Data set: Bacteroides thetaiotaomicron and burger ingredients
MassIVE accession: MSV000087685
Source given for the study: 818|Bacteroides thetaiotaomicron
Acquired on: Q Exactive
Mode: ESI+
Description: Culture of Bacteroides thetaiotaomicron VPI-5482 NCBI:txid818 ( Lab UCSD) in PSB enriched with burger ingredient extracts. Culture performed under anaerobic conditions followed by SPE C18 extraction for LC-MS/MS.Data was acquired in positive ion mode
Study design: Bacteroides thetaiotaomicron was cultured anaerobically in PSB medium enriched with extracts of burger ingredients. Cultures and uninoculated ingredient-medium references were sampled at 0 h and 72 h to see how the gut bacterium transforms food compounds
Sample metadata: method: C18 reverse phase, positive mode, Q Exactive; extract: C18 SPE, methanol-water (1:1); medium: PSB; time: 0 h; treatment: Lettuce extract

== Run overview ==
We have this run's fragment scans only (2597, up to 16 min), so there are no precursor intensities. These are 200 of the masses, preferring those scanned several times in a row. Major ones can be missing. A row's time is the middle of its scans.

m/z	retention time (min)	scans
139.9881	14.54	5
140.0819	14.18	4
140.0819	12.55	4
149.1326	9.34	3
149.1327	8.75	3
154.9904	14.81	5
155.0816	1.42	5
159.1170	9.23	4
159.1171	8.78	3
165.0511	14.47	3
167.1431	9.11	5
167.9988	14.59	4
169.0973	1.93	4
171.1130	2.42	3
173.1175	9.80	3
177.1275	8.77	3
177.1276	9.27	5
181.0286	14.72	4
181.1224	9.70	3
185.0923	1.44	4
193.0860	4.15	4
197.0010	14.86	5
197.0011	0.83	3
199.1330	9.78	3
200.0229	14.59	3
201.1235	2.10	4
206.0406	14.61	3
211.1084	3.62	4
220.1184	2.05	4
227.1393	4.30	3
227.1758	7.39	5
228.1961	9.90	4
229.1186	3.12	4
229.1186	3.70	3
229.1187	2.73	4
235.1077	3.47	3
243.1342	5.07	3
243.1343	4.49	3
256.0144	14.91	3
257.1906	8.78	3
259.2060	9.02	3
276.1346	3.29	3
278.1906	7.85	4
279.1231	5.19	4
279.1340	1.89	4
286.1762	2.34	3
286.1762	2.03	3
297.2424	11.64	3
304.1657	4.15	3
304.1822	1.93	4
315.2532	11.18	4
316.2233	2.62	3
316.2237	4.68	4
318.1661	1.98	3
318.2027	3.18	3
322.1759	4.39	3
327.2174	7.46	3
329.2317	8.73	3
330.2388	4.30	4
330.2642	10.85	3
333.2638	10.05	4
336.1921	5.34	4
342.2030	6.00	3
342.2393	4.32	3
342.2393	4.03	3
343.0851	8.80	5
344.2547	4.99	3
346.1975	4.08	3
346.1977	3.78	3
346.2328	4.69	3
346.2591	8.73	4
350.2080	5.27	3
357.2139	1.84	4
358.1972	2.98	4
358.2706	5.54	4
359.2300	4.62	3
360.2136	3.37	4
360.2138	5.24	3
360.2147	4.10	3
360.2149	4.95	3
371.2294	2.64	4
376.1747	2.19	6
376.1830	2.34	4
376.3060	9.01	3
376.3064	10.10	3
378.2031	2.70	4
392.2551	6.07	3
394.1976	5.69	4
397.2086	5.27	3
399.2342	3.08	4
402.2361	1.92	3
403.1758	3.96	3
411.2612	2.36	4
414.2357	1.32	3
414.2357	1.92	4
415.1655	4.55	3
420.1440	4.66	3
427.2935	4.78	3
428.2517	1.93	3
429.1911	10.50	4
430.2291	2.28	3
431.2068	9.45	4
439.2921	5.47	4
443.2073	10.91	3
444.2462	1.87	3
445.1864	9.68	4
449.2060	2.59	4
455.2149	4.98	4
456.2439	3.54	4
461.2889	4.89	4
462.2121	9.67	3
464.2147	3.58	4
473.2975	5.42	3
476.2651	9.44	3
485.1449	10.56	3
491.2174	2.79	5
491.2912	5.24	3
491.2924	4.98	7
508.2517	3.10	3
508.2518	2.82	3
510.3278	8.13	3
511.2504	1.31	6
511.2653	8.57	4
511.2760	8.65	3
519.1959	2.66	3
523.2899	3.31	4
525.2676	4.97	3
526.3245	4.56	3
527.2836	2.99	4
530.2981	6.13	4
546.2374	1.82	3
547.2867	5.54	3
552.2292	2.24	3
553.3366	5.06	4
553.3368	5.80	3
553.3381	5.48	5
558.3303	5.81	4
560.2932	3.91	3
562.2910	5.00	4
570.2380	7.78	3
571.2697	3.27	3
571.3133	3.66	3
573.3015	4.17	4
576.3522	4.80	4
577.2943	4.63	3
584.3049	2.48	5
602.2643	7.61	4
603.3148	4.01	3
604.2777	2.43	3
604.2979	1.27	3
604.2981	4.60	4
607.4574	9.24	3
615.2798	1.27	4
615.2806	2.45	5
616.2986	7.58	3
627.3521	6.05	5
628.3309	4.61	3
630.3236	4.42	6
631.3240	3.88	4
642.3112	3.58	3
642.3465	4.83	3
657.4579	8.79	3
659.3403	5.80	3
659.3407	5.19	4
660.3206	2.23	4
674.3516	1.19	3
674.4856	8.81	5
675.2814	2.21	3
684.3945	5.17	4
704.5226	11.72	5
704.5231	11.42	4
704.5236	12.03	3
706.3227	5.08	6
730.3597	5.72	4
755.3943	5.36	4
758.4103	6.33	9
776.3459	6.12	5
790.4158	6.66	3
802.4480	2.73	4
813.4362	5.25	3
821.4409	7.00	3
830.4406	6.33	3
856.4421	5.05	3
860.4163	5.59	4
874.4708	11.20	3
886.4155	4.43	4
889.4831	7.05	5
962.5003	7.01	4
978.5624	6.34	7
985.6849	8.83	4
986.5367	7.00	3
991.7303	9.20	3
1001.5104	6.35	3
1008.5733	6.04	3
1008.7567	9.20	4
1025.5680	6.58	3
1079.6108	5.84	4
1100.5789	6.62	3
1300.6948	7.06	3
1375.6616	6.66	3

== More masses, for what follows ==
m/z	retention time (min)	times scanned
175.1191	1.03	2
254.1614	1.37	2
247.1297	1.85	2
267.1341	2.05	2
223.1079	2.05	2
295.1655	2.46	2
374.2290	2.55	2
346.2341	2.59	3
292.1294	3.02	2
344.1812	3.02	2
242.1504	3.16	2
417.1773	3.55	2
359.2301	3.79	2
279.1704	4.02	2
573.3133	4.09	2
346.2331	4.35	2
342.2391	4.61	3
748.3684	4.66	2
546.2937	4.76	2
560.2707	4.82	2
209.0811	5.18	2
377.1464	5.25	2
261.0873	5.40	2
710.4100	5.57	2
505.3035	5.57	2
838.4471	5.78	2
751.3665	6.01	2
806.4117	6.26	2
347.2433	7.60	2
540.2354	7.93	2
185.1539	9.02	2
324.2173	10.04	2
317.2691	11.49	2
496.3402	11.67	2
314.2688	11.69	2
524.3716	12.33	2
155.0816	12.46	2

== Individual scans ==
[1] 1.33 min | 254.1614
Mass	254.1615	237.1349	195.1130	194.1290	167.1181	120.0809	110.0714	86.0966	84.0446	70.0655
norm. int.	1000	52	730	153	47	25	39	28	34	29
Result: Tentatively Verpacamide A, NC(N)=NCCCC1NC(=O)C2CCCN2C1=O or a related isomer (C11H19N5O2, [M+H]+). Confidence 0.60. Class: Carboxylic acids and derivatives.
Peak formulas, by exact mass: 254.1615 precursor; 237.1349 C11H17N4O2+ loss of NH3; 195.1130 C10H15N2O2+ loss of CH5N3; 194.1290 C10H16N3O+ loss of CH4N2O; 167.1181 C9H15N2O+ loss of C2H5N3O; 110.0714 C5H8N3+ loss of C6H12N2O2; 84.0446 C4H6NO+ loss of C7H14N4O

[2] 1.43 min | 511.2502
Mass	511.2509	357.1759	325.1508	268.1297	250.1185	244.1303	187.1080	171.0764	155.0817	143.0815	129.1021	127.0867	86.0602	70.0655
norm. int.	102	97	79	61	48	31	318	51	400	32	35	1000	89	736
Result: Tentatively CC(NC(=O)C1CCCN1C(=O)CNC(=O)C1CC(O)CN1C(=O)C1CCCN1C(=O)CN)C(=O)O or a related isomer (C22H34N6O8, [M+H]+). Confidence 0.65. Class: Polypeptides.
Peak formulas, by exact mass: 511.2509 precursor; 325.1508 C14H21N4O5+ loss of C8H14N2O3; 268.1297 C12H18N3O4+; 250.1185 C12H16N3O3+; 187.1080 C8H15N2O3+; 171.0764 C7H11N2O3+; 155.0817 C7H11N2O2+; 127.0867 C6H11N2O+; 86.0602 C4H8NO+; 70.0655 C4H8N+

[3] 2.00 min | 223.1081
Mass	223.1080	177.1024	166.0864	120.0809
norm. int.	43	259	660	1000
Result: [M+H]+ of Glycyl-L-phenylalanine (C11H14N2O3); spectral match. NCC(=O)NC(Cc1ccccc1)C(=O)O Stereochemistry is not determined.
Peak formulas, by exact mass: 223.1080 precursor; 177.1024 C10H13N2O+ loss of CH2O2; 166.0864 C9H12NO2+ from *NC(Cc1ccccc1)C(=O)O; 120.0809 C8H10N+ phenylalanine immonium

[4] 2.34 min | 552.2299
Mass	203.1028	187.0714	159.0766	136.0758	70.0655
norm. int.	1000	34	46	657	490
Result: Tentatively CC(NC(=O)C(N)CC(=O)O)C(=O)NC(Cc1ccc(O)cc1)C(=O)N1CCCC1C(=O)NC(CO)C(=O)O or a related isomer (C24H33N5O10, [M+H]+). Confidence 0.52. Class: Polypeptides.
Chance of each structure for C24H33N5O10 [M+H]+: 24% CC(NC(=O)C(N)CC(=O)O)C(=O)NC(Cc1ccc(O)cc1)C(=O)N1CCCC1C(=O)NC(CO)C(=O)O; 3% NCC(=O)NC(CCC(=O)O)C(=O)NC(Cc1ccc(O)cc1)C(=O)N1CCCC1C(=O)NC(CO)C(=O)O (in silico); 73% something else
Peak formulas, by exact mass: 203.1028 C8H15N2O4+; 159.0766 C6H11N2O3+; 136.0758 C8H10NO+; 70.0655 C4H8N+

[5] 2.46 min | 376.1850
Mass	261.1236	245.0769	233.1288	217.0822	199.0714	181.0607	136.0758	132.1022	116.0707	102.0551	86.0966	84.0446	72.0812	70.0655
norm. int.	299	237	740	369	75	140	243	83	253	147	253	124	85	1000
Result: Tentatively Pro-Tyr-Pro, O=C(NC(Cc1ccc(O)cc1)C(=O)N1CCCC1C(=O)O)C1CCCN1 or a related isomer (C19H25N3O5, [M+H]+). Confidence 0.67.
Peak formulas, by exact mass: 261.1236 C14H17N2O3+ loss of C5H9NO2; 233.1288 C13H17N2O2+ loss of C6H9NO3; 217.0822 C8H13N2O5+ loss of C11H13N; 199.0714 C8H11N2O4+ loss of C11H15NO; 181.0607 C8H9N2O3+ loss of C11H17NO2; 136.0758 C8H10NO+; 132.1022 C6H14NO2+; 116.0707 C5H10NO2+; 102.0551 C4H8NO2+; 86.0966 C5H12N+; 84.0446 C4H6NO+; 72.0812 C4H10N+; 70.0655 C4H8N+

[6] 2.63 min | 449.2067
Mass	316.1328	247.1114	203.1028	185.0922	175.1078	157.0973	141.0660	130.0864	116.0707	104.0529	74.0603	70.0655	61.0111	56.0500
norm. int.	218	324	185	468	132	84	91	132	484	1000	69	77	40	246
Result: Tentatively CSCCC(NC(=O)C(NC(=O)C(N)C(C)O)C(C)O)C(=O)N1CCCC1C(=O)O or a related isomer (C18H32N4O7S, [M+H]+). Confidence 0.56. Class: Carboxylic acids and derivatives.
Peak formulas, by exact mass: 316.1328 C13H22N3O4S+ loss of C5H11NO3; 247.1114 C10H19N2O3S+; 203.1028 C8H15N2O4+; 185.0922 C8H13N2O3+; 175.1078 C7H15N2O3+; 157.0973 C7H13N2O2+; 141.0660 C6H9N2O2+; 130.0864 C6H12NO2+; 116.0707 C5H10NO2+; 104.0529 C4H10NS+; 74.0603 C3H8NO+; 70.0655 C4H8N+; 56.0500 C3H6N+

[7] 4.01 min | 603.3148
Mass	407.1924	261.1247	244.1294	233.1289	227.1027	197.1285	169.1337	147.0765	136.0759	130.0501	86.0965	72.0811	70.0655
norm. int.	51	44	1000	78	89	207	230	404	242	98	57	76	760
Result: [M+H]+ of C29H42N6O8; probably CC(C)C(N)C(=O)N1CCCC1C(=O)NC(Cc1ccc(O)cc1)C(=O)N1CCCC1C(=O)NC(CCC(N)=O)C(=O)O or a near isomer. Confidence 0.78. Class: Polypeptides.
Peak formulas, by exact mass: 407.1924 C19H27N4O6+ loss of C10H16N2O2; 244.1294 C10H18N3O4+; 233.1289 C13H17N2O2+; 227.1027 C10H15N2O4+; 197.1285 C10H17N2O2+; 169.1337 C9H17N2O+; 147.0765 C5H11N2O3+; 136.0759 C8H10NO+; 130.0501 C5H8NO3+; 86.0965 C5H12N+; 72.0811 C4H10N+; 70.0655 C4H8N+

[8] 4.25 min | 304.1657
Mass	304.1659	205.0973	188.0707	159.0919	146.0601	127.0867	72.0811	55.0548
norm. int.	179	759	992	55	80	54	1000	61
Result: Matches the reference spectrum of Val-trp. Formula C16H21N3O3, ion [M+H]+, structure CC(C)C(N)C(=O)NC(Cc1c[nH]c2ccccc12)C(=O)O.
Peak formulas, by exact mass: 304.1659 precursor; 205.0973 C11H13N2O2+ from *NC(Cc1c[nH]c2ccccc12)C(=O)O; 188.0707 C11H10NO2+ from *C(Cc1c[nH]c2ccccc12)C(=O)O; 159.0919 C10H11N2+ tryptophan immonium; 146.0601 C9H8NO+ loss of C7H14N2O2; 127.0867 C6H11N2O+ loss of C10H11NO2; 72.0811 C4H10N+ valine immonium; 55.0548 C4H7+

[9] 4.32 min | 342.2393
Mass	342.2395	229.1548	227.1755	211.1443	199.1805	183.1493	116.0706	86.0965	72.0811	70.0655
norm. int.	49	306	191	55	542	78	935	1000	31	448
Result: Tentatively Ile-Ile-Pro, CCC(C)C(N)C(=O)NC(C(=O)N1CCCC1C(=O)O)C(C)CC or a related isomer (C17H31N3O4, [M+H]+). Confidence 0.53. Class: Carboxylic acids and derivatives.
Chance of each structure for C17H31N3O4 [M+H]+: 25% Ile-Ile-Pro, CCC(C)C(N)C(=O)NC(C(=O)N1CCCC1C(=O)O)C(C)CC; 8% Ile-Leu-Pro, CCC(C)C(N)C(=O)NC(CC(C)C)C(=O)N1CCCC1C(=O)O; 5% Leu-Ile-Pro, CCC(C)C(NC(=O)C(N)CC(C)C)C(=O)N1CCCC1C(=O)O; 5% Leu-Leu-Pro, CC(C)CC(N)C(=O)NC(CC(C)C)C(=O)N1CCCC1C(=O)O; 57% something else
Peak formulas, by exact mass: 342.2395 precursor; 229.1548 C11H21N2O3+ loss of C6H11NO; 227.1755 C12H23N2O2+ loss of C5H9NO2; 211.1443 C11H19N2O2+ loss of C6H13NO2; 199.1805 C11H23N2O+ loss of C6H9NO3; 183.1493 C10H19N2O+ loss of C7H13NO3; 116.0706 C5H10NO2+; 86.0965 C5H12N+; 70.0655 C4H8N+

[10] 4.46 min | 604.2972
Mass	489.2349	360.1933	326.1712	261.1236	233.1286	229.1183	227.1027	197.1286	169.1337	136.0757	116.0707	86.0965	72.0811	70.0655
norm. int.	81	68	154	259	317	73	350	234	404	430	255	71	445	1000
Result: Tentatively beta-casochemotide-1, CC(C)C(NC(=O)C1CCCN1C(=O)C(N)Cc1ccc(O)cc1)C(=O)NC(CCC(=O)O)C(=O)N1CCCC1C(=O)O or a related isomer (C29H41N5O9, [M+H]+). Confidence 0.53. Class: Polypeptides.
Chance of each structure for C29H41N5O9 [M+H]+: 50% beta-casochemotide-1, CC(C)C(NC(=O)C1CCCN1C(=O)C(N)Cc1ccc(O)cc1)C(=O)NC(CCC(=O)O)C(=O)N1CCCC1C(=O)O; 50% something else
Peak formulas, by exact mass: 489.2349 C24H33N4O7+ loss of C5H9NO2; 326.1712 C15H24N3O5+; 261.1236 C14H17N2O3+; 233.1286 C13H17N2O2+; 229.1183 C10H17N2O4+; 227.1027 C10H15N2O4+; 197.1286 C10H17N2O2+; 169.1337 C9H17N2O+; 136.0757 C8H10NO+; 116.0707 C5H10NO2+; 86.0965 C5H12N+; 72.0811 C4H10N+; 70.0655 C4H8N+

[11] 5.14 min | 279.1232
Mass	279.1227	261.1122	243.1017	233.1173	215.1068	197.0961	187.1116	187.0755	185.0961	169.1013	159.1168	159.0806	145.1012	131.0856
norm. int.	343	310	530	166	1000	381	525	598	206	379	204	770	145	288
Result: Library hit: 11-B,13-Dihydro-lactucin; C15H18O5; [M+H]+; CC1=C2C(=O)C=C(CO)C2C2OC(=O)C(C)C2C(O)C1. No standard was run, so an isomer is possible. Compound class: Organoheterocyclic compounds / Lactones.
Peak formulas, by exact mass: 279.1227 precursor; 261.1122 C15H17O4+ loss of H2O; 243.1017 C15H15O3+ loss of 2 H2O; 233.1173 C14H17O3+ loss of CH2O2; 215.1068 C14H15O2+ loss of CH2O2 + H2O; 197.0961 C14H13O+; 187.1116 C13H15O+ loss of C2H4O4; 187.0755 C12H11O2+ loss of C3H8O3; 185.0961 C13H13O+ loss of C2H6O4; 169.1013 C13H13+ loss of C2H6O5; 159.1168 C12H15+ loss of C3H4O5; 159.0806 C11H11O+ loss of C4H8O4; 145.1012 C11H13+ loss of C4H6O5; 131.0856 C10H11+ loss of C5H8O5

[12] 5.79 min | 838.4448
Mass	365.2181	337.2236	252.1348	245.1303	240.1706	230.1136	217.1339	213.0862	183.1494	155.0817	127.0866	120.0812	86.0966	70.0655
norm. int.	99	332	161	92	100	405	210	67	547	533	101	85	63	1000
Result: Tentatively CCC(C)C(NC(=O)C1CCCN1C(=O)CNC(=O)C1CCCN1C(=O)C(Cc1ccccc1)NC(=O)C1CCCN1)C(=O)N1CCCC1C(=O)NC(CC(N)=O)C(=O)O or a related isomer (C41H59N9O10, [M+H]+). Confidence 0.51. Class: Peptidomimetics.
Chance of each structure for C41H59N9O10 [M+H]+: 42% CCC(C)C(NC(=O)C1CCCN1C(=O)CNC(=O)C1CCCN1C(=O)C(Cc1ccccc1)NC(=O)C1CCCN1)C(=O)N1CCCC1C(=O)NC(CC(N)=O)C(=O)O; 3% CC(C)CC(NC(=O)C1CCCN1C(=O)CNC(=O)C1CCCN1C(=O)C(Cc1ccccc1)NC(=O)C1CCCN1)C(=O)N1CCCC1C(=O)NC(CC(N)=O)C(=O)O (in silico); 55% something else
Peak formulas, by exact mass: 252.1348 C12H18N3O3+; 240.1706 C12H22N3O2+; 230.1136 C9H16N3O4+; 217.1339 C13H17N2O+; 183.1494 C10H19N2O+; 155.0817 C7H11N2O2+; 127.0866 C6H11N2O+; 120.0812 C8H10N+; 86.0966 C5H12N+; 70.0655 C4H8N+

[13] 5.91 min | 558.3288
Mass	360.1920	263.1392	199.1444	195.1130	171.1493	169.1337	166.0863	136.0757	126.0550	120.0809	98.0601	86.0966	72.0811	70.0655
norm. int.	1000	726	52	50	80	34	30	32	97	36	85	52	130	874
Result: [M+H]+ of C29H43N5O6; probably CC(C)C(N)C(=O)NC(C(=O)N1CCCC1C(=O)N1CCCC1C(=O)NC(Cc1ccccc1)C(=O)O)C(C)C or a near isomer. Confidence 0.78. Class: Polypeptides.
Peak formulas, by exact mass: 360.1920 C19H26N3O4+ loss of C10H18N2O2; 263.1392 C14H19N2O3+; 199.1444 C10H19N2O2+; 195.1130 C10H15N2O2+; 171.1493 C9H19N2O+; 126.0550 C6H8NO2+; 98.0601 C5H8NO+; 86.0966 C5H12N+; 72.0811 C4H10N+; 70.0655 C4H8N+

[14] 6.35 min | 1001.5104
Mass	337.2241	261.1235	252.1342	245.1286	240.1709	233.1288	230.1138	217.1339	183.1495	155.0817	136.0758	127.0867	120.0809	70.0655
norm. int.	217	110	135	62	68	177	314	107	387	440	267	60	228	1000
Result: Tentatively CCC(C)C(NC(=O)C1CCCN1C(=O)CNC(=O)C1CCCN1C(=O)C(Cc1ccccc1)NC(=O)C1CCCN1C(=O)C(N)Cc1ccc(O)cc1)C(=O)N1CCCC1C(=O)NC(CC(N)=O)C(=O)O or a related isomer (C50H68N10O12, [M+H]+). Confidence 0.51.
Chance of each structure for C50H68N10O12 [M+H]+: 41% CCC(C)C(NC(=O)C1CCCN1C(=O)CNC(=O)C1CCCN1C(=O)C(Cc1ccccc1)NC(=O)C1CCCN1C(=O)C(N)Cc1ccc(O)cc1)C(=O)N1CCCC1C(=O)NC(CC(N)=O)C(=O)O; 59% something else
Peak formulas, by exact mass: 337.2241 C17H29N4O3+; 261.1235 C14H17N2O3+; 252.1342 C12H18N3O3+; 245.1286 C14H17N2O2+; 240.1709 C12H22N3O2+; 233.1288 C13H17N2O2+; 230.1138 C9H16N3O4+; 217.1339 C13H17N2O+; 183.1495 C10H19N2O+; 155.0817 C7H11N2O2+; 136.0758 C8H10NO+; 127.0867 C6H11N2O+; 120.0809 C8H10N+; 70.0655 C4H8N+

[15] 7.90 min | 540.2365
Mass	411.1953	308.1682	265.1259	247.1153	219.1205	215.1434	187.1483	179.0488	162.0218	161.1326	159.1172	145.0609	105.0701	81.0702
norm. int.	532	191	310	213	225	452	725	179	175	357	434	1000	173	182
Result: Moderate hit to Inunolide-Glutathione, CC1=CCC2C(CC(C)=CCC1)OC(=O)C2CSCC(NC(=O)CCC(N)C(=O)O)C(=O)NCC(=O)O; C25H37N3O8S as [M+H]+. The formula is firmer than the structure.
Peak formulas, by exact mass: 411.1953 C20H31N2O5S+ loss of C5H7NO3; 308.1682 C17H26NO2S+; 265.1259 C15H21O2S+; 247.1153 C15H19OS+; 219.1205 C14H19S+; 215.1434 C15H19O+; 187.1483 C14H19+; 162.0218 C5H8NO3S+; 161.1326 C12H17+; 159.1172 C12H15+; 145.0609 C5H9N2O3+; 105.0701 C8H9+; 81.0702 C6H9+

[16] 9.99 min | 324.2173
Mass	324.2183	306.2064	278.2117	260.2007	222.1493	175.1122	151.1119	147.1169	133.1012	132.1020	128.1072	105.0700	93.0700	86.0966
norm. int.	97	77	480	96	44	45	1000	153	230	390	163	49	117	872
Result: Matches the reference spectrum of JA-L-Ile. Formula C18H29NO4, ion [M+H]+, structure CCC=CCC1C(=O)CCC1CC(=O)NC(C(=O)O)C(C)CC. Stereochemistry is not determined. (Organic acids and derivatives > Carboxylic acids and derivatives).
Peak formulas, by exact mass: 324.2183 precursor; 306.2064 C18H28NO3+ loss of H2O; 278.2117 C17H28NO2+ loss of CH2O2; 260.2007 C17H26NO+ loss of CH2O2 + H2O; 222.1493 C13H20NO2+ loss of C5H10O2; 175.1122 C12H15O+ loss of C6H15NO3; 151.1119 C10H15O+ loss of C8H15NO3; 147.1169 C11H15+ loss of C7H15NO4; 133.1012 C10H13+ loss of C8H17NO4; 132.1020 C6H14NO2+ loss of C12H16O2; 128.1072 C7H14NO+ loss of C11H16O3; 105.0700 C8H9+; 93.0700 C7H9+; 86.0966 C5H12N+

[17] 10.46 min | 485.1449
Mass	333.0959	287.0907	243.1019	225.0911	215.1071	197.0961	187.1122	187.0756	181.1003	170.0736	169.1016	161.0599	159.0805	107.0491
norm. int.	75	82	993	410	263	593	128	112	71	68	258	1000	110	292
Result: Tentatively 11beta,13-dihydrolactucopicrin 15-oxalate, CC1=C2C(=O)C=C(COC(=O)C(=O)O)C2C2OC(=O)C(C)C2C(OC(=O)Cc2ccc(O)cc2)C1 (C25H24O10, [M+H]+). Confidence 0.64. Class: Carboxylic acids and derivatives.
Chance of each structure for C25H24O10 [M+H]+: 64% 11beta,13-dihydrolactucopicrin 15-oxalate, CC1=C2C(=O)C=C(COC(=O)C(=O)O)C2C2OC(=O)C(C)C2C(OC(=O)Cc2ccc(O)cc2)C1; 36% something else
Peak formulas, by exact mass: 287.0907 C16H15O5+ loss of C9H10O5; 243.1019 C15H15O3+; 225.0911 C15H13O2+; 215.1071 C14H15O2+; 197.0961 C14H13O+; 187.1122 C13H15O+; 187.0756 C12H11O2+; 169.1016 C13H13+; 161.0599 C10H9O2+; 159.0805 C11H11O+; 107.0491 C7H7O+

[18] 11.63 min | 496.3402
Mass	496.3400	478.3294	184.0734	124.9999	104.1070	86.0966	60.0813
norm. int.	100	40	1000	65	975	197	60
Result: Fragments are those of a lysophosphatidylcholine. Mass fits LPC 16:0, C24H50NO7P, as [M+H]+.
Peak formulas, by exact mass: 496.3400 precursor; 478.3294 C24H49NO6P+ loss of H2O; 184.0734 C5H15NO4P+; 124.9999 C2H6O4P+; 104.1070 C5H14NO+; 86.0966 C5H12N+; 60.0813 C3H10N+

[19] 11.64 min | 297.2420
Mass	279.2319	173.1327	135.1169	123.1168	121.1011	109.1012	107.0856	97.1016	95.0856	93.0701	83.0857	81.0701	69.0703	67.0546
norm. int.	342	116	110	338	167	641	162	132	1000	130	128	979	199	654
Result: Tentatively the lipid FA 18:1;O2 (C18H34O4, [M+H-H2O]+). Confidence 0.55.
Peak formulas, by exact mass: 279.2319 C18H31O2+ loss of H2O; 135.1169 C10H15+ loss of C8H18O3; 123.1168 C9H15+ loss of C9H18O3; 121.1011 C9H13+ loss of C9H20O3; 109.1012 C8H13+ loss of C10H20O3; 107.0856 C8H11+ loss of C10H22O3; 97.1016 C7H13+; 95.0856 C7H11+; 93.0701 C7H9+; 83.0857 C6H11+; 81.0701 C6H9+; 69.0703 C5H9+; 67.0546 C5H7+

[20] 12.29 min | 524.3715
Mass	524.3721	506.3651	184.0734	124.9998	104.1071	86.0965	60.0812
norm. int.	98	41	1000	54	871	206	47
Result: Fragments are those of a lysophosphatidylcholine. Mass fits LPC 18:0, C26H54NO7P, as [M+H]+.
Peak formulas, by exact mass: 524.3721 precursor; 184.0734 C5H15NO4P+; 124.9998 C2H6O4P+; 104.1071 C5H14NO+; 86.0965 C5H12N+; 60.0812 C3H10N+

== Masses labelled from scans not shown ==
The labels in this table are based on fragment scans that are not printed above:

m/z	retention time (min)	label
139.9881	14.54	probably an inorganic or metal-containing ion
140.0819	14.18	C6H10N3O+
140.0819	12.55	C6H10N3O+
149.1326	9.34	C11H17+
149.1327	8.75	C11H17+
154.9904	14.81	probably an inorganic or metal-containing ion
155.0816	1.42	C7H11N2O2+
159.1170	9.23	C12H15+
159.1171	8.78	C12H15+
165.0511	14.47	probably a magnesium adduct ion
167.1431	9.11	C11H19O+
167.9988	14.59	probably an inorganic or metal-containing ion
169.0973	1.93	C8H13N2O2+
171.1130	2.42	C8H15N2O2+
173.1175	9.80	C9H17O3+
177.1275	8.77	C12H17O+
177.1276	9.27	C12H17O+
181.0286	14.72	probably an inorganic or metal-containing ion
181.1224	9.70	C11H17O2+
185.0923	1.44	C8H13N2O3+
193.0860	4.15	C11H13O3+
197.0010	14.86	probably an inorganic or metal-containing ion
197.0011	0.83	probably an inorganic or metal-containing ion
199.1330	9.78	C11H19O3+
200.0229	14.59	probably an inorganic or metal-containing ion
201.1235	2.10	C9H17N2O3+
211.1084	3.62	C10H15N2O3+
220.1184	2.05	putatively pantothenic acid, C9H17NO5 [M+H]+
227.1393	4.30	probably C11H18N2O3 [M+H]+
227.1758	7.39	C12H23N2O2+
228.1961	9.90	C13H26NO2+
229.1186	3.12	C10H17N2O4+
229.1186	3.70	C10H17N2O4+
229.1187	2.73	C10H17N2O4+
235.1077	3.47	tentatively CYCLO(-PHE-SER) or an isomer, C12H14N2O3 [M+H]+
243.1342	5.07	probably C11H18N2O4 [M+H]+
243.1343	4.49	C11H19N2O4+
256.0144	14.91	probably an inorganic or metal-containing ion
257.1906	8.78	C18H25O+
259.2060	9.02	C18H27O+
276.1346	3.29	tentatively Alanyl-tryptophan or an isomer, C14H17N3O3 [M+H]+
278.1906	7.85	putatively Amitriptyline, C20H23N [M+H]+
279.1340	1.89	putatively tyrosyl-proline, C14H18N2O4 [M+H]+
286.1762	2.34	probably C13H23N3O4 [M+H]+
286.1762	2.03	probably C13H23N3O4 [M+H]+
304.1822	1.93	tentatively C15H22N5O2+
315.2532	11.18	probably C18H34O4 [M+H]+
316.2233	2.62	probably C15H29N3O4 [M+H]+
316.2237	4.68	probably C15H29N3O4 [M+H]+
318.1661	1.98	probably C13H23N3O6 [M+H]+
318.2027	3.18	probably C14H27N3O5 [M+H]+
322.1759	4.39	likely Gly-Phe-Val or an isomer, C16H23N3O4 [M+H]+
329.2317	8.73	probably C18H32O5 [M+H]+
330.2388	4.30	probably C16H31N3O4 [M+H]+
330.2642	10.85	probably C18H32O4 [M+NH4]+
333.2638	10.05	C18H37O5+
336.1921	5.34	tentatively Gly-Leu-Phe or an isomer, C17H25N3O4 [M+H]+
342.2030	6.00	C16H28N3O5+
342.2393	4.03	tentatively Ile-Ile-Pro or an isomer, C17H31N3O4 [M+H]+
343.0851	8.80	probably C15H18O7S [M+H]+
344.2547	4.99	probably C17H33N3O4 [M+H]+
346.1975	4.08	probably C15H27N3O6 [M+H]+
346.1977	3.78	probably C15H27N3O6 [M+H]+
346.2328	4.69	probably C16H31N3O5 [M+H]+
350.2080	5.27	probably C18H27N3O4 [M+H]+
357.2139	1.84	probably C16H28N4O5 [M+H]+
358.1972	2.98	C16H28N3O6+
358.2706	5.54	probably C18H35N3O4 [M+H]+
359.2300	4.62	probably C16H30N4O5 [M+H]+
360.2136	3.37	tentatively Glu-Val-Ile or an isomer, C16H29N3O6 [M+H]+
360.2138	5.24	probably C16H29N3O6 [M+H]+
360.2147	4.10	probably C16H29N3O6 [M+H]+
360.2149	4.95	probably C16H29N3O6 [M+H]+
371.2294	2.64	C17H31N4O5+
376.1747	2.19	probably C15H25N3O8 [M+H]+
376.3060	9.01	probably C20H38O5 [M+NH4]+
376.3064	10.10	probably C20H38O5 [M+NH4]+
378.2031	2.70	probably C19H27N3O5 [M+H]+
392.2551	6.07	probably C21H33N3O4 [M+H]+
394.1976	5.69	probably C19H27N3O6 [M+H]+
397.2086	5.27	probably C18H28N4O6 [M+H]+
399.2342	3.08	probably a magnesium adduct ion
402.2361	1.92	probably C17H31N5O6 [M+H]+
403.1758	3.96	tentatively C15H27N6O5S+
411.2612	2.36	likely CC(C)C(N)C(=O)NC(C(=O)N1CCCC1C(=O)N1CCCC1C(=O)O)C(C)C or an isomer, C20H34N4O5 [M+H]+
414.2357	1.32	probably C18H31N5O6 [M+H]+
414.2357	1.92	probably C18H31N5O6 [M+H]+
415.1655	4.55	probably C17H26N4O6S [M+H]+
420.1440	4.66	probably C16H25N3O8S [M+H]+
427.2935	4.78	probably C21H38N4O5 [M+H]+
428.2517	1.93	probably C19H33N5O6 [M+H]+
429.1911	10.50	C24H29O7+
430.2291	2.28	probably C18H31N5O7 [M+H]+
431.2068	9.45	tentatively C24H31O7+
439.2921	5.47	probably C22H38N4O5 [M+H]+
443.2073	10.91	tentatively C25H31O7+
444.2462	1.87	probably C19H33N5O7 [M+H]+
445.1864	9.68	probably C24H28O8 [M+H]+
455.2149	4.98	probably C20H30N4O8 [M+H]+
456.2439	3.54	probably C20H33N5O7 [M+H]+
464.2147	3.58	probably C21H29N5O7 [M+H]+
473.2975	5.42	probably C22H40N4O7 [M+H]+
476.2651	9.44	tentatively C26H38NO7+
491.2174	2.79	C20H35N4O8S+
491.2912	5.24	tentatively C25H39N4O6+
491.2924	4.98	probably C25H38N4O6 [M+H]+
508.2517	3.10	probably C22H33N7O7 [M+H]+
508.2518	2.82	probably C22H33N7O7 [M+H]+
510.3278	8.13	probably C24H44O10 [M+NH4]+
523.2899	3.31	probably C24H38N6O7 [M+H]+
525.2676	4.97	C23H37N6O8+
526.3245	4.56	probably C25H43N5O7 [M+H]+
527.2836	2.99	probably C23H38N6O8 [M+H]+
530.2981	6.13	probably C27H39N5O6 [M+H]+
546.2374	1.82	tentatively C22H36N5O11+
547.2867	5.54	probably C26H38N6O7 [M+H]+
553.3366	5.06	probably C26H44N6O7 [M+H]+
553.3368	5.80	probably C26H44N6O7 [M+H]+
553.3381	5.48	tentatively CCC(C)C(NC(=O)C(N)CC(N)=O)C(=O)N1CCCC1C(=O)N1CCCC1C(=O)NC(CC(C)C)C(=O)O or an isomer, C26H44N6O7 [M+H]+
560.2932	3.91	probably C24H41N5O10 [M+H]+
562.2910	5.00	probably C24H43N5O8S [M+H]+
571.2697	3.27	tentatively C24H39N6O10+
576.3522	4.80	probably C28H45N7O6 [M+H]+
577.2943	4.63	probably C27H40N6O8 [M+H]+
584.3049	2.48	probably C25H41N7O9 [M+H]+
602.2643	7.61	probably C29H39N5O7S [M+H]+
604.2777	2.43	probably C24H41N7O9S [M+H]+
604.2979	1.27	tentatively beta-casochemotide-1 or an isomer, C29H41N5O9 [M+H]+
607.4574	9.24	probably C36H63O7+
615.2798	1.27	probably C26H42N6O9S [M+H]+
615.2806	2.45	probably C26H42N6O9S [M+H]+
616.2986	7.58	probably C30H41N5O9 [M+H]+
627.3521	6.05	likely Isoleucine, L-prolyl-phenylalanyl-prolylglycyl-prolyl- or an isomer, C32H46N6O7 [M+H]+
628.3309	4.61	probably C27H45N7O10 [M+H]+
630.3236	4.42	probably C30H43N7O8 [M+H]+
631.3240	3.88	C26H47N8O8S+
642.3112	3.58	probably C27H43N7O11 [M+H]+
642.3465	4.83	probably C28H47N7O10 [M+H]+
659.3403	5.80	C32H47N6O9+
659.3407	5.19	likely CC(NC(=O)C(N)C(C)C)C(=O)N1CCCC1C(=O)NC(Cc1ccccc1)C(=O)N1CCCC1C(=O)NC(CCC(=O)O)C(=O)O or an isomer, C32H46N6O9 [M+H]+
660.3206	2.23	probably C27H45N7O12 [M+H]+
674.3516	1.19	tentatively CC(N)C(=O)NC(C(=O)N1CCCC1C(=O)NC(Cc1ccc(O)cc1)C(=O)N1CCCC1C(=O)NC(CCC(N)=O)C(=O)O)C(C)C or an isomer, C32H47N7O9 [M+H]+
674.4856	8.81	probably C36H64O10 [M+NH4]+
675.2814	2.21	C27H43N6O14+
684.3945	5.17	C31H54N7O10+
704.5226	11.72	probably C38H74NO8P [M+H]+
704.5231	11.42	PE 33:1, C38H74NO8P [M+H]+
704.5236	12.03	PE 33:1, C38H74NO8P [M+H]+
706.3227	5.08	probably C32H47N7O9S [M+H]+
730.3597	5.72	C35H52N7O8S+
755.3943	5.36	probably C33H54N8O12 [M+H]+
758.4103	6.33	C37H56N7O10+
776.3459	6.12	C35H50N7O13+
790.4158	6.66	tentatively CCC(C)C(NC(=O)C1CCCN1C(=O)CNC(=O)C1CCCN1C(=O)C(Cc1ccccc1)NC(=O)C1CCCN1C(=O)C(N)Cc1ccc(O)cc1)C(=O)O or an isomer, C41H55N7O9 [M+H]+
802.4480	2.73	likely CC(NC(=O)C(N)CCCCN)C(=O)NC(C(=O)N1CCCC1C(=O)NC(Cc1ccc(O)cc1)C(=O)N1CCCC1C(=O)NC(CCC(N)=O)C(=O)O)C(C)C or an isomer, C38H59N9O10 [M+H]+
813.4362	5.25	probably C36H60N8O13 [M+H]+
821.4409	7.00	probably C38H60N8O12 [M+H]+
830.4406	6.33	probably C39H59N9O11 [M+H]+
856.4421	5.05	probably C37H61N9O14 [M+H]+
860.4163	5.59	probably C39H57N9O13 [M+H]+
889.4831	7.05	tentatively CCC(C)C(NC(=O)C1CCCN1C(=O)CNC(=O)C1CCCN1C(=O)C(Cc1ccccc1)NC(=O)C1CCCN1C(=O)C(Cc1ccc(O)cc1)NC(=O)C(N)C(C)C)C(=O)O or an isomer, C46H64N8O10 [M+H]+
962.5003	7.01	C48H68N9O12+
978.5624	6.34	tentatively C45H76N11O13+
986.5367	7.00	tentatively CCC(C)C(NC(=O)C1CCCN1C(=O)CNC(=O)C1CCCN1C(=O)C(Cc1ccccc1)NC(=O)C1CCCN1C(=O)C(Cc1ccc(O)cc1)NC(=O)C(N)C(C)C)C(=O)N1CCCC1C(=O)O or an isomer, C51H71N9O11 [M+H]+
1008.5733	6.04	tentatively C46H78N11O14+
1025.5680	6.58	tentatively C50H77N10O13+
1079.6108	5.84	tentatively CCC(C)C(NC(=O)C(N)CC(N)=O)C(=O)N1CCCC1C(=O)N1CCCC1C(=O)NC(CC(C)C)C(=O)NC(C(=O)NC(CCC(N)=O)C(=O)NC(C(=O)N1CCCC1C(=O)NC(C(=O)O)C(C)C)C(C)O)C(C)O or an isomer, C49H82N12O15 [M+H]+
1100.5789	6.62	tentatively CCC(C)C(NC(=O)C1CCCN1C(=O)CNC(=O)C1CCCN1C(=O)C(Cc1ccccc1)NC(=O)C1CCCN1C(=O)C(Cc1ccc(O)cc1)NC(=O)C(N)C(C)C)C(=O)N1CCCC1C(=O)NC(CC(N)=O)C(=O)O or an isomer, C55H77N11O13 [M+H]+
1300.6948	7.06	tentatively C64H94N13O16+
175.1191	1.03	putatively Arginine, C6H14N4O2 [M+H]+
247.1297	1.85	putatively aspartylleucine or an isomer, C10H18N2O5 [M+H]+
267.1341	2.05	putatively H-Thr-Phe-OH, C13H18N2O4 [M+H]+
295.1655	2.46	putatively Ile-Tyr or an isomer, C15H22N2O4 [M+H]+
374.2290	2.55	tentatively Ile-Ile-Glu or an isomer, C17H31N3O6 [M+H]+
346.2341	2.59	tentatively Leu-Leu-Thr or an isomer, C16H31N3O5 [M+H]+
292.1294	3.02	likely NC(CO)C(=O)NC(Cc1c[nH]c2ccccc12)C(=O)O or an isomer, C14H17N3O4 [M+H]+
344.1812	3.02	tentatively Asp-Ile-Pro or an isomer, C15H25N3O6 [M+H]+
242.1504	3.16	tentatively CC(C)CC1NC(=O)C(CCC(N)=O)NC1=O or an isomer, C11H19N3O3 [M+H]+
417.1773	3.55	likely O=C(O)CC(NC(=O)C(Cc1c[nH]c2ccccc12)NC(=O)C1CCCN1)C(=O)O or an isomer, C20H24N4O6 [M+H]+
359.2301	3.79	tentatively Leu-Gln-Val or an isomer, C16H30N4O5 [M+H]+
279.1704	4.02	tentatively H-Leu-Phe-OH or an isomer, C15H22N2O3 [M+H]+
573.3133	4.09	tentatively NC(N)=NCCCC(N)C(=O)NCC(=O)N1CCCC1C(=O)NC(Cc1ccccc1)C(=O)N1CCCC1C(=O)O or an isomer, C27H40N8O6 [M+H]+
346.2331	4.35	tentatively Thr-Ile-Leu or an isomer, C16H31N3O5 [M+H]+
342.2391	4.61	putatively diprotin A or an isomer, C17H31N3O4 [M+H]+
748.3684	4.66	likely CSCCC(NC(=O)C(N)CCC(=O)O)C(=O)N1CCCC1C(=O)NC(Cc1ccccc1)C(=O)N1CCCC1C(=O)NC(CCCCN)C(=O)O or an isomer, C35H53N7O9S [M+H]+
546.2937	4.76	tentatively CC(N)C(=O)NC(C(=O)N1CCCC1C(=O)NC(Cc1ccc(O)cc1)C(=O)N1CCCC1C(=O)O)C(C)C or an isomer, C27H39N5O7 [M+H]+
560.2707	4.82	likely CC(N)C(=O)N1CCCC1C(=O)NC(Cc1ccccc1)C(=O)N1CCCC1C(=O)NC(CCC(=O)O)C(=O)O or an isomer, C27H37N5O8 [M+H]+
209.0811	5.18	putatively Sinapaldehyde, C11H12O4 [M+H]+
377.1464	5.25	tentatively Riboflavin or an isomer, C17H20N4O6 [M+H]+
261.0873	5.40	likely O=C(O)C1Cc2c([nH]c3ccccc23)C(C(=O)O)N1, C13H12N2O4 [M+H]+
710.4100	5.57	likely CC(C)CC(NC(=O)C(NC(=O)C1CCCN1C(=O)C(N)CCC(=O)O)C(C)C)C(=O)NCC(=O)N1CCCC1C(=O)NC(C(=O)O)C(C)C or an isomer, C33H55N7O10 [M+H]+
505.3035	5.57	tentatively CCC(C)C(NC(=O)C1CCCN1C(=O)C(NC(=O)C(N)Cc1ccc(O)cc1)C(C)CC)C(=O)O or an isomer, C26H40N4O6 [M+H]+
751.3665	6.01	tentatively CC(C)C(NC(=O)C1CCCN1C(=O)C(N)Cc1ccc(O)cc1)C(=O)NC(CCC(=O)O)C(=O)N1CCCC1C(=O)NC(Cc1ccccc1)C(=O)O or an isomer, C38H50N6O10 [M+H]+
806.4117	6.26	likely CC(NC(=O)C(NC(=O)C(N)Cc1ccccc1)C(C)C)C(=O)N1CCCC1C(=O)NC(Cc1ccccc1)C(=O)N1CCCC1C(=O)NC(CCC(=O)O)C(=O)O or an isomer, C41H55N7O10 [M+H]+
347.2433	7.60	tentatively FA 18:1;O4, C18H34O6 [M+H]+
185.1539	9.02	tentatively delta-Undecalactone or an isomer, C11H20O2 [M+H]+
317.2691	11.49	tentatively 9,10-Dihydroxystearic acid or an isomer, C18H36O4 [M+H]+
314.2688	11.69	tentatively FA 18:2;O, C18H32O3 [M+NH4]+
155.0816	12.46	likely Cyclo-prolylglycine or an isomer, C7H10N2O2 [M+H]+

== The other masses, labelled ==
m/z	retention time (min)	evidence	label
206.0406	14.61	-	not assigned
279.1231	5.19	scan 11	putatively 11-B,13-Dihydro-lactucin, C15H18O5 [M+H]+
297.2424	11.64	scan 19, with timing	tentatively FA 18:1;O2, C18H34O4 [M+H-H2O]+, though it may just be [M+H]+ of the molecule that gives 314.2688 (tentatively FA 18:2;O)
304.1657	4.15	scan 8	putatively Val-trp, C16H21N3O3 [M+H]+
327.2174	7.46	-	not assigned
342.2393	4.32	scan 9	tentatively Ile-Ile-Pro or an isomer, C17H31N3O4 [M+H]+
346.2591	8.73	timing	probably [M+NH4]+ of the molecule that gives 329.2317 (C18H32O5)
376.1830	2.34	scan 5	tentatively Pro-Tyr-Pro or an isomer, C19H25N3O5 [M+H]+
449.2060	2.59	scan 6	tentatively CSCCC(NC(=O)C(NC(=O)C(N)C(C)O)C(C)O)C(=O)N1CCCC1C(=O)O or an isomer, C18H32N4O7S [M+H]+
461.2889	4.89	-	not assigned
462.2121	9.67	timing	probably [M+NH4]+ of the molecule that gives 445.1864 (C24H28O8)
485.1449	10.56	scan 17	tentatively 11beta,13-dihydrolactucopicrin 15-oxalate, C25H24O10 [M+H]+
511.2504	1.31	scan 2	tentatively CC(NC(=O)C1CCCN1C(=O)CNC(=O)C1CC(O)CN1C(=O)C1CCCN1C(=O)CN)C(=O)O or an isomer, C22H34N6O8 [M+H]+
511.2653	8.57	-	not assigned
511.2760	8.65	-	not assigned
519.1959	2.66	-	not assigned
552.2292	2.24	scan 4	tentatively CC(NC(=O)C(N)CC(=O)O)C(=O)NC(Cc1ccc(O)cc1)C(=O)N1CCCC1C(=O)NC(CO)C(=O)O or an isomer, C24H33N5O10 [M+H]+
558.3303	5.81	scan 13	likely CC(C)C(N)C(=O)NC(C(=O)N1CCCC1C(=O)N1CCCC1C(=O)NC(Cc1ccccc1)C(=O)O)C(C)C or an isomer, C29H43N5O6 [M+H]+
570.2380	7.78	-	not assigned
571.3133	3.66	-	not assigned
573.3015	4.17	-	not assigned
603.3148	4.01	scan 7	likely CC(C)C(N)C(=O)N1CCCC1C(=O)NC(Cc1ccc(O)cc1)C(=O)N1CCCC1C(=O)NC(CCC(N)=O)C(=O)O or an isomer, C29H42N6O8 [M+H]+
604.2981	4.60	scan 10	tentatively beta-casochemotide-1 or an isomer, C29H41N5O9 [M+H]+
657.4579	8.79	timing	probably [2M+H]+ of the molecule that gives 329.2317 (C18H32O5)
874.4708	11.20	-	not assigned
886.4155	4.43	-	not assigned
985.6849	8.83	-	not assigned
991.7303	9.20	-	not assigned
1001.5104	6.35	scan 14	tentatively CCC(C)C(NC(=O)C1CCCN1C(=O)CNC(=O)C1CCCN1C(=O)C(Cc1ccccc1)NC(=O)C1CCCN1C(=O)C(N)Cc1ccc(O)cc1)C(=O)N1CCCC1C(=O)NC(CC(N)=O)C(=O)O or an isomer, C50H68N10O12 [M+H]+
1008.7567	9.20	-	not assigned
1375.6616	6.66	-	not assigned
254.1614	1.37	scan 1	tentatively Verpacamide A or an isomer, C11H19N5O2 [M+H]+
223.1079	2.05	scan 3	putatively Glycyl-L-phenylalanine, C11H14N2O3 [M+H]+
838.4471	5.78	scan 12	tentatively CCC(C)C(NC(=O)C1CCCN1C(=O)CNC(=O)C1CCCN1C(=O)C(Cc1ccccc1)NC(=O)C1CCCN1)C(=O)N1CCCC1C(=O)NC(CC(N)=O)C(=O)O or an isomer, C41H59N9O10 [M+H]+
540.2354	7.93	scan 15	tentatively Inunolide-Glutathione or an isomer, C25H37N3O8S [M+H]+
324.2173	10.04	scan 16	putatively JA-L-Ile or an isomer, C18H29NO4 [M+H]+
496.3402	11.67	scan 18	LPC 16:0, C24H50NO7P [M+H]+
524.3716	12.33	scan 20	LPC 18:0, C26H54NO7P [M+H]+

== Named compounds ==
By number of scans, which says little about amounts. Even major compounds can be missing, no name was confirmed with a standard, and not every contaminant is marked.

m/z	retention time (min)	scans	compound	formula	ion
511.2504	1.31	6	tentatively CC(NC(=O)C1CCCN1C(=O)CNC(=O)C1CC(O)CN1C(=O)C1CCCN1C(=O)CN)C(=O)O or an isomer	C22H34N6O8	[M+H]+
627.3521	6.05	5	likely Isoleucine, L-prolyl-phenylalanyl-prolylglycyl-prolyl- or an isomer	C32H46N6O7	[M+H]+
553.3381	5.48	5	tentatively CCC(C)C(NC(=O)C(N)CC(N)=O)C(=O)N1CCCC1C(=O)N1CCCC1C(=O)NC(CC(C)C)C(=O)O or an isomer	C26H44N6O7	[M+H]+
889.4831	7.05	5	tentatively CCC(C)C(NC(=O)C1CCCN1C(=O)CNC(=O)C1CCCN1C(=O)C(Cc1ccccc1)NC(=O)C1CCCN1C(=O)C(Cc1ccc(O)cc1)NC(=O)C(N)C(C)C)C(=O)O or an isomer	C46H64N8O10	[M+H]+
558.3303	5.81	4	likely CC(C)C(N)C(=O)NC(C(=O)N1CCCC1C(=O)N1CCCC1C(=O)NC(Cc1ccccc1)C(=O)O)C(C)C or an isomer	C29H43N5O6	[M+H]+
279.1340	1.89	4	putatively tyrosyl-proline	C14H18N2O4	[M+H]+
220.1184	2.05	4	putatively pantothenic acid	C9H17NO5	[M+H]+
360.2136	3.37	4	tentatively Glu-Val-Ile or an isomer	C16H29N3O6	[M+H]+
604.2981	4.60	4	tentatively beta-casochemotide-1 or an isomer	C29H41N5O9	[M+H]+
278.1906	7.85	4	putatively Amitriptyline	C20H23N	[M+H]+
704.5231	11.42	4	PE 33:1	C38H74NO8P	[M+H]+
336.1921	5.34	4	tentatively Gly-Leu-Phe or an isomer	C17H25N3O4	[M+H]+
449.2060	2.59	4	tentatively CSCCC(NC(=O)C(NC(=O)C(N)C(C)O)C(C)O)C(=O)N1CCCC1C(=O)O or an isomer	C18H32N4O7S	[M+H]+
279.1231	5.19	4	putatively 11-B,13-Dihydro-lactucin	C15H18O5	[M+H]+
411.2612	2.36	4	likely CC(C)C(N)C(=O)NC(C(=O)N1CCCC1C(=O)N1CCCC1C(=O)O)C(C)C or an isomer	C20H34N4O5	[M+H]+
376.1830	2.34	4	tentatively Pro-Tyr-Pro or an isomer	C19H25N3O5	[M+H]+
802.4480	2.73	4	likely CC(NC(=O)C(N)CCCCN)C(=O)NC(C(=O)N1CCCC1C(=O)NC(Cc1ccc(O)cc1)C(=O)N1CCCC1C(=O)NC(CCC(N)=O)C(=O)O)C(C)C or an isomer	C38H59N9O10	[M+H]+
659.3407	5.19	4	likely CC(NC(=O)C(N)C(C)C)C(=O)N1CCCC1C(=O)NC(Cc1ccccc1)C(=O)N1CCCC1C(=O)NC(CCC(=O)O)C(=O)O or an isomer	C32H46N6O9	[M+H]+
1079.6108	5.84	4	tentatively CCC(C)C(NC(=O)C(N)CC(N)=O)C(=O)N1CCCC1C(=O)N1CCCC1C(=O)NC(CC(C)C)C(=O)NC(C(=O)NC(CCC(N)=O)C(=O)NC(C(=O)N1CCCC1C(=O)NC(C(=O)O)C(C)C)C(C)O)C(C)O or an isomer	C49H82N12O15	[M+H]+
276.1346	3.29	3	tentatively Alanyl-tryptophan or an isomer	C14H17N3O3	[M+H]+
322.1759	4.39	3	likely Gly-Phe-Val or an isomer	C16H23N3O4	[M+H]+
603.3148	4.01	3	likely CC(C)C(N)C(=O)N1CCCC1C(=O)NC(Cc1ccc(O)cc1)C(=O)N1CCCC1C(=O)NC(CCC(N)=O)C(=O)O or an isomer	C29H42N6O8	[M+H]+
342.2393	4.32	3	tentatively Ile-Ile-Pro or an isomer	C17H31N3O4	[M+H]+
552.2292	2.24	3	tentatively CC(NC(=O)C(N)CC(=O)O)C(=O)NC(Cc1ccc(O)cc1)C(=O)N1CCCC1C(=O)NC(CO)C(=O)O or an isomer	C24H33N5O10	[M+H]+
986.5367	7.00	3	tentatively CCC(C)C(NC(=O)C1CCCN1C(=O)CNC(=O)C1CCCN1C(=O)C(Cc1ccccc1)NC(=O)C1CCCN1C(=O)C(Cc1ccc(O)cc1)NC(=O)C(N)C(C)C)C(=O)N1CCCC1C(=O)O or an isomer	C51H71N9O11	[M+H]+
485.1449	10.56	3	tentatively 11beta,13-dihydrolactucopicrin 15-oxalate	C25H24O10	[M+H]+
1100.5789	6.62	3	tentatively CCC(C)C(NC(=O)C1CCCN1C(=O)CNC(=O)C1CCCN1C(=O)C(Cc1ccccc1)NC(=O)C1CCCN1C(=O)C(Cc1ccc(O)cc1)NC(=O)C(N)C(C)C)C(=O)N1CCCC1C(=O)NC(CC(N)=O)C(=O)O or an isomer	C55H77N11O13	[M+H]+
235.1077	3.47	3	tentatively CYCLO(-PHE-SER) or an isomer	C12H14N2O3	[M+H]+
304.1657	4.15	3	putatively Val-trp	C16H21N3O3	[M+H]+
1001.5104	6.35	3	tentatively CCC(C)C(NC(=O)C1CCCN1C(=O)CNC(=O)C1CCCN1C(=O)C(Cc1ccccc1)NC(=O)C1CCCN1C(=O)C(N)Cc1ccc(O)cc1)C(=O)N1CCCC1C(=O)NC(CC(N)=O)C(=O)O or an isomer	C50H68N10O12	[M+H]+
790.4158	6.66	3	tentatively CCC(C)C(NC(=O)C1CCCN1C(=O)CNC(=O)C1CCCN1C(=O)C(Cc1ccccc1)NC(=O)C1CCCN1C(=O)C(N)Cc1ccc(O)cc1)C(=O)O or an isomer	C41H55N7O9	[M+H]+
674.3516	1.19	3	tentatively CC(N)C(=O)NC(C(=O)N1CCCC1C(=O)NC(Cc1ccc(O)cc1)C(=O)N1CCCC1C(=O)NC(CCC(N)=O)C(=O)O)C(C)C or an isomer	C32H47N7O9	[M+H]+
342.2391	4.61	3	putatively diprotin A or an isomer	C17H31N3O4	[M+H]+
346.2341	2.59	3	tentatively Leu-Leu-Thr or an isomer	C16H31N3O5	[M+H]+
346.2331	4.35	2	tentatively Thr-Ile-Leu or an isomer	C16H31N3O5	[M+H]+
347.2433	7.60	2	tentatively FA 18:1;O4	C18H34O6	[M+H]+
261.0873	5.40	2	likely O=C(O)C1Cc2c([nH]c3ccccc23)C(C(=O)O)N1	C13H12N2O4	[M+H]+
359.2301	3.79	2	tentatively Leu-Gln-Val or an isomer	C16H30N4O5	[M+H]+
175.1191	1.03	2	putatively Arginine	C6H14N4O2	[M+H]+
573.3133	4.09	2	tentatively NC(N)=NCCCC(N)C(=O)NCC(=O)N1CCCC1C(=O)NC(Cc1ccccc1)C(=O)N1CCCC1C(=O)O or an isomer	C27H40N8O6	[M+H]+
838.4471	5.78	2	tentatively CCC(C)C(NC(=O)C1CCCN1C(=O)CNC(=O)C1CCCN1C(=O)C(Cc1ccccc1)NC(=O)C1CCCN1)C(=O)N1CCCC1C(=O)NC(CC(N)=O)C(=O)O or an isomer	C41H59N9O10	[M+H]+
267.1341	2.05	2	putatively H-Thr-Phe-OH	C13H18N2O4	[M+H]+
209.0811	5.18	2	putatively Sinapaldehyde	C11H12O4	[M+H]+
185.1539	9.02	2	tentatively delta-Undecalactone or an isomer	C11H20O2	[M+H]+
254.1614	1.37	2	tentatively Verpacamide A or an isomer	C11H19N5O2	[M+H]+
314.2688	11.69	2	tentatively FA 18:2;O	C18H32O3	[M+NH4]+
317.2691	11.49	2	tentatively 9,10-Dihydroxystearic acid or an isomer	C18H36O4	[M+H]+
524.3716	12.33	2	LPC 18:0	C26H54NO7P	[M+H]+
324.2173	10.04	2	putatively JA-L-Ile or an isomer	C18H29NO4	[M+H]+
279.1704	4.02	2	tentatively H-Leu-Phe-OH or an isomer	C15H22N2O3	[M+H]+
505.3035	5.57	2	tentatively CCC(C)C(NC(=O)C1CCCN1C(=O)C(NC(=O)C(N)Cc1ccc(O)cc1)C(C)CC)C(=O)O or an isomer	C26H40N4O6	[M+H]+
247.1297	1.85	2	putatively aspartylleucine or an isomer	C10H18N2O5	[M+H]+
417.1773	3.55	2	likely O=C(O)CC(NC(=O)C(Cc1c[nH]c2ccccc12)NC(=O)C1CCCN1)C(=O)O or an isomer	C20H24N4O6	[M+H]+
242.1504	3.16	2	tentatively CC(C)CC1NC(=O)C(CCC(N)=O)NC1=O or an isomer	C11H19N3O3	[M+H]+
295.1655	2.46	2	putatively Ile-Tyr or an isomer	C15H22N2O4	[M+H]+
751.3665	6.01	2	tentatively CC(C)C(NC(=O)C1CCCN1C(=O)C(N)Cc1ccc(O)cc1)C(=O)NC(CCC(=O)O)C(=O)N1CCCC1C(=O)NC(Cc1ccccc1)C(=O)O or an isomer	C38H50N6O10	[M+H]+
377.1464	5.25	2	tentatively Riboflavin or an isomer	C17H20N4O6	[M+H]+
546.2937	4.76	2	tentatively CC(N)C(=O)NC(C(=O)N1CCCC1C(=O)NC(Cc1ccc(O)cc1)C(=O)N1CCCC1C(=O)O)C(C)C or an isomer	C27H39N5O7	[M+H]+
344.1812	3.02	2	tentatively Asp-Ile-Pro or an isomer	C15H25N3O6	[M+H]+
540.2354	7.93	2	tentatively Inunolide-Glutathione or an isomer	C25H37N3O8S	[M+H]+
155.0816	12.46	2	likely Cyclo-prolylglycine or an isomer	C7H10N2O2	[M+H]+
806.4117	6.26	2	likely CC(NC(=O)C(NC(=O)C(N)Cc1ccccc1)C(C)C)C(=O)N1CCCC1C(=O)NC(Cc1ccccc1)C(=O)N1CCCC1C(=O)NC(CCC(=O)O)C(=O)O or an isomer	C41H55N7O10	[M+H]+
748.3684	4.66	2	likely CSCCC(NC(=O)C(N)CCC(=O)O)C(=O)N1CCCC1C(=O)NC(Cc1ccccc1)C(=O)N1CCCC1C(=O)NC(CCCCN)C(=O)O or an isomer	C35H53N7O9S	[M+H]+
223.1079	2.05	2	putatively Glycyl-L-phenylalanine	C11H14N2O3	[M+H]+
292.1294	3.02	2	likely NC(CO)C(=O)NC(Cc1c[nH]c2ccccc12)C(=O)O or an isomer	C14H17N3O4	[M+H]+
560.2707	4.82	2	likely CC(N)C(=O)N1CCCC1C(=O)NC(Cc1ccccc1)C(=O)N1CCCC1C(=O)NC(CCC(=O)O)C(=O)O or an isomer	C27H37N5O8	[M+H]+
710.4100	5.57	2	likely CC(C)CC(NC(=O)C(NC(=O)C1CCCN1C(=O)C(N)CCC(=O)O)C(C)C)C(=O)NCC(=O)N1CCCC1C(=O)NC(C(=O)O)C(C)C or an isomer	C33H55N7O10	[M+H]+
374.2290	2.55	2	tentatively Ile-Ile-Glu or an isomer	C17H31N3O6	[M+H]+
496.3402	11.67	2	LPC 16:0	C24H50NO7P	[M+H]+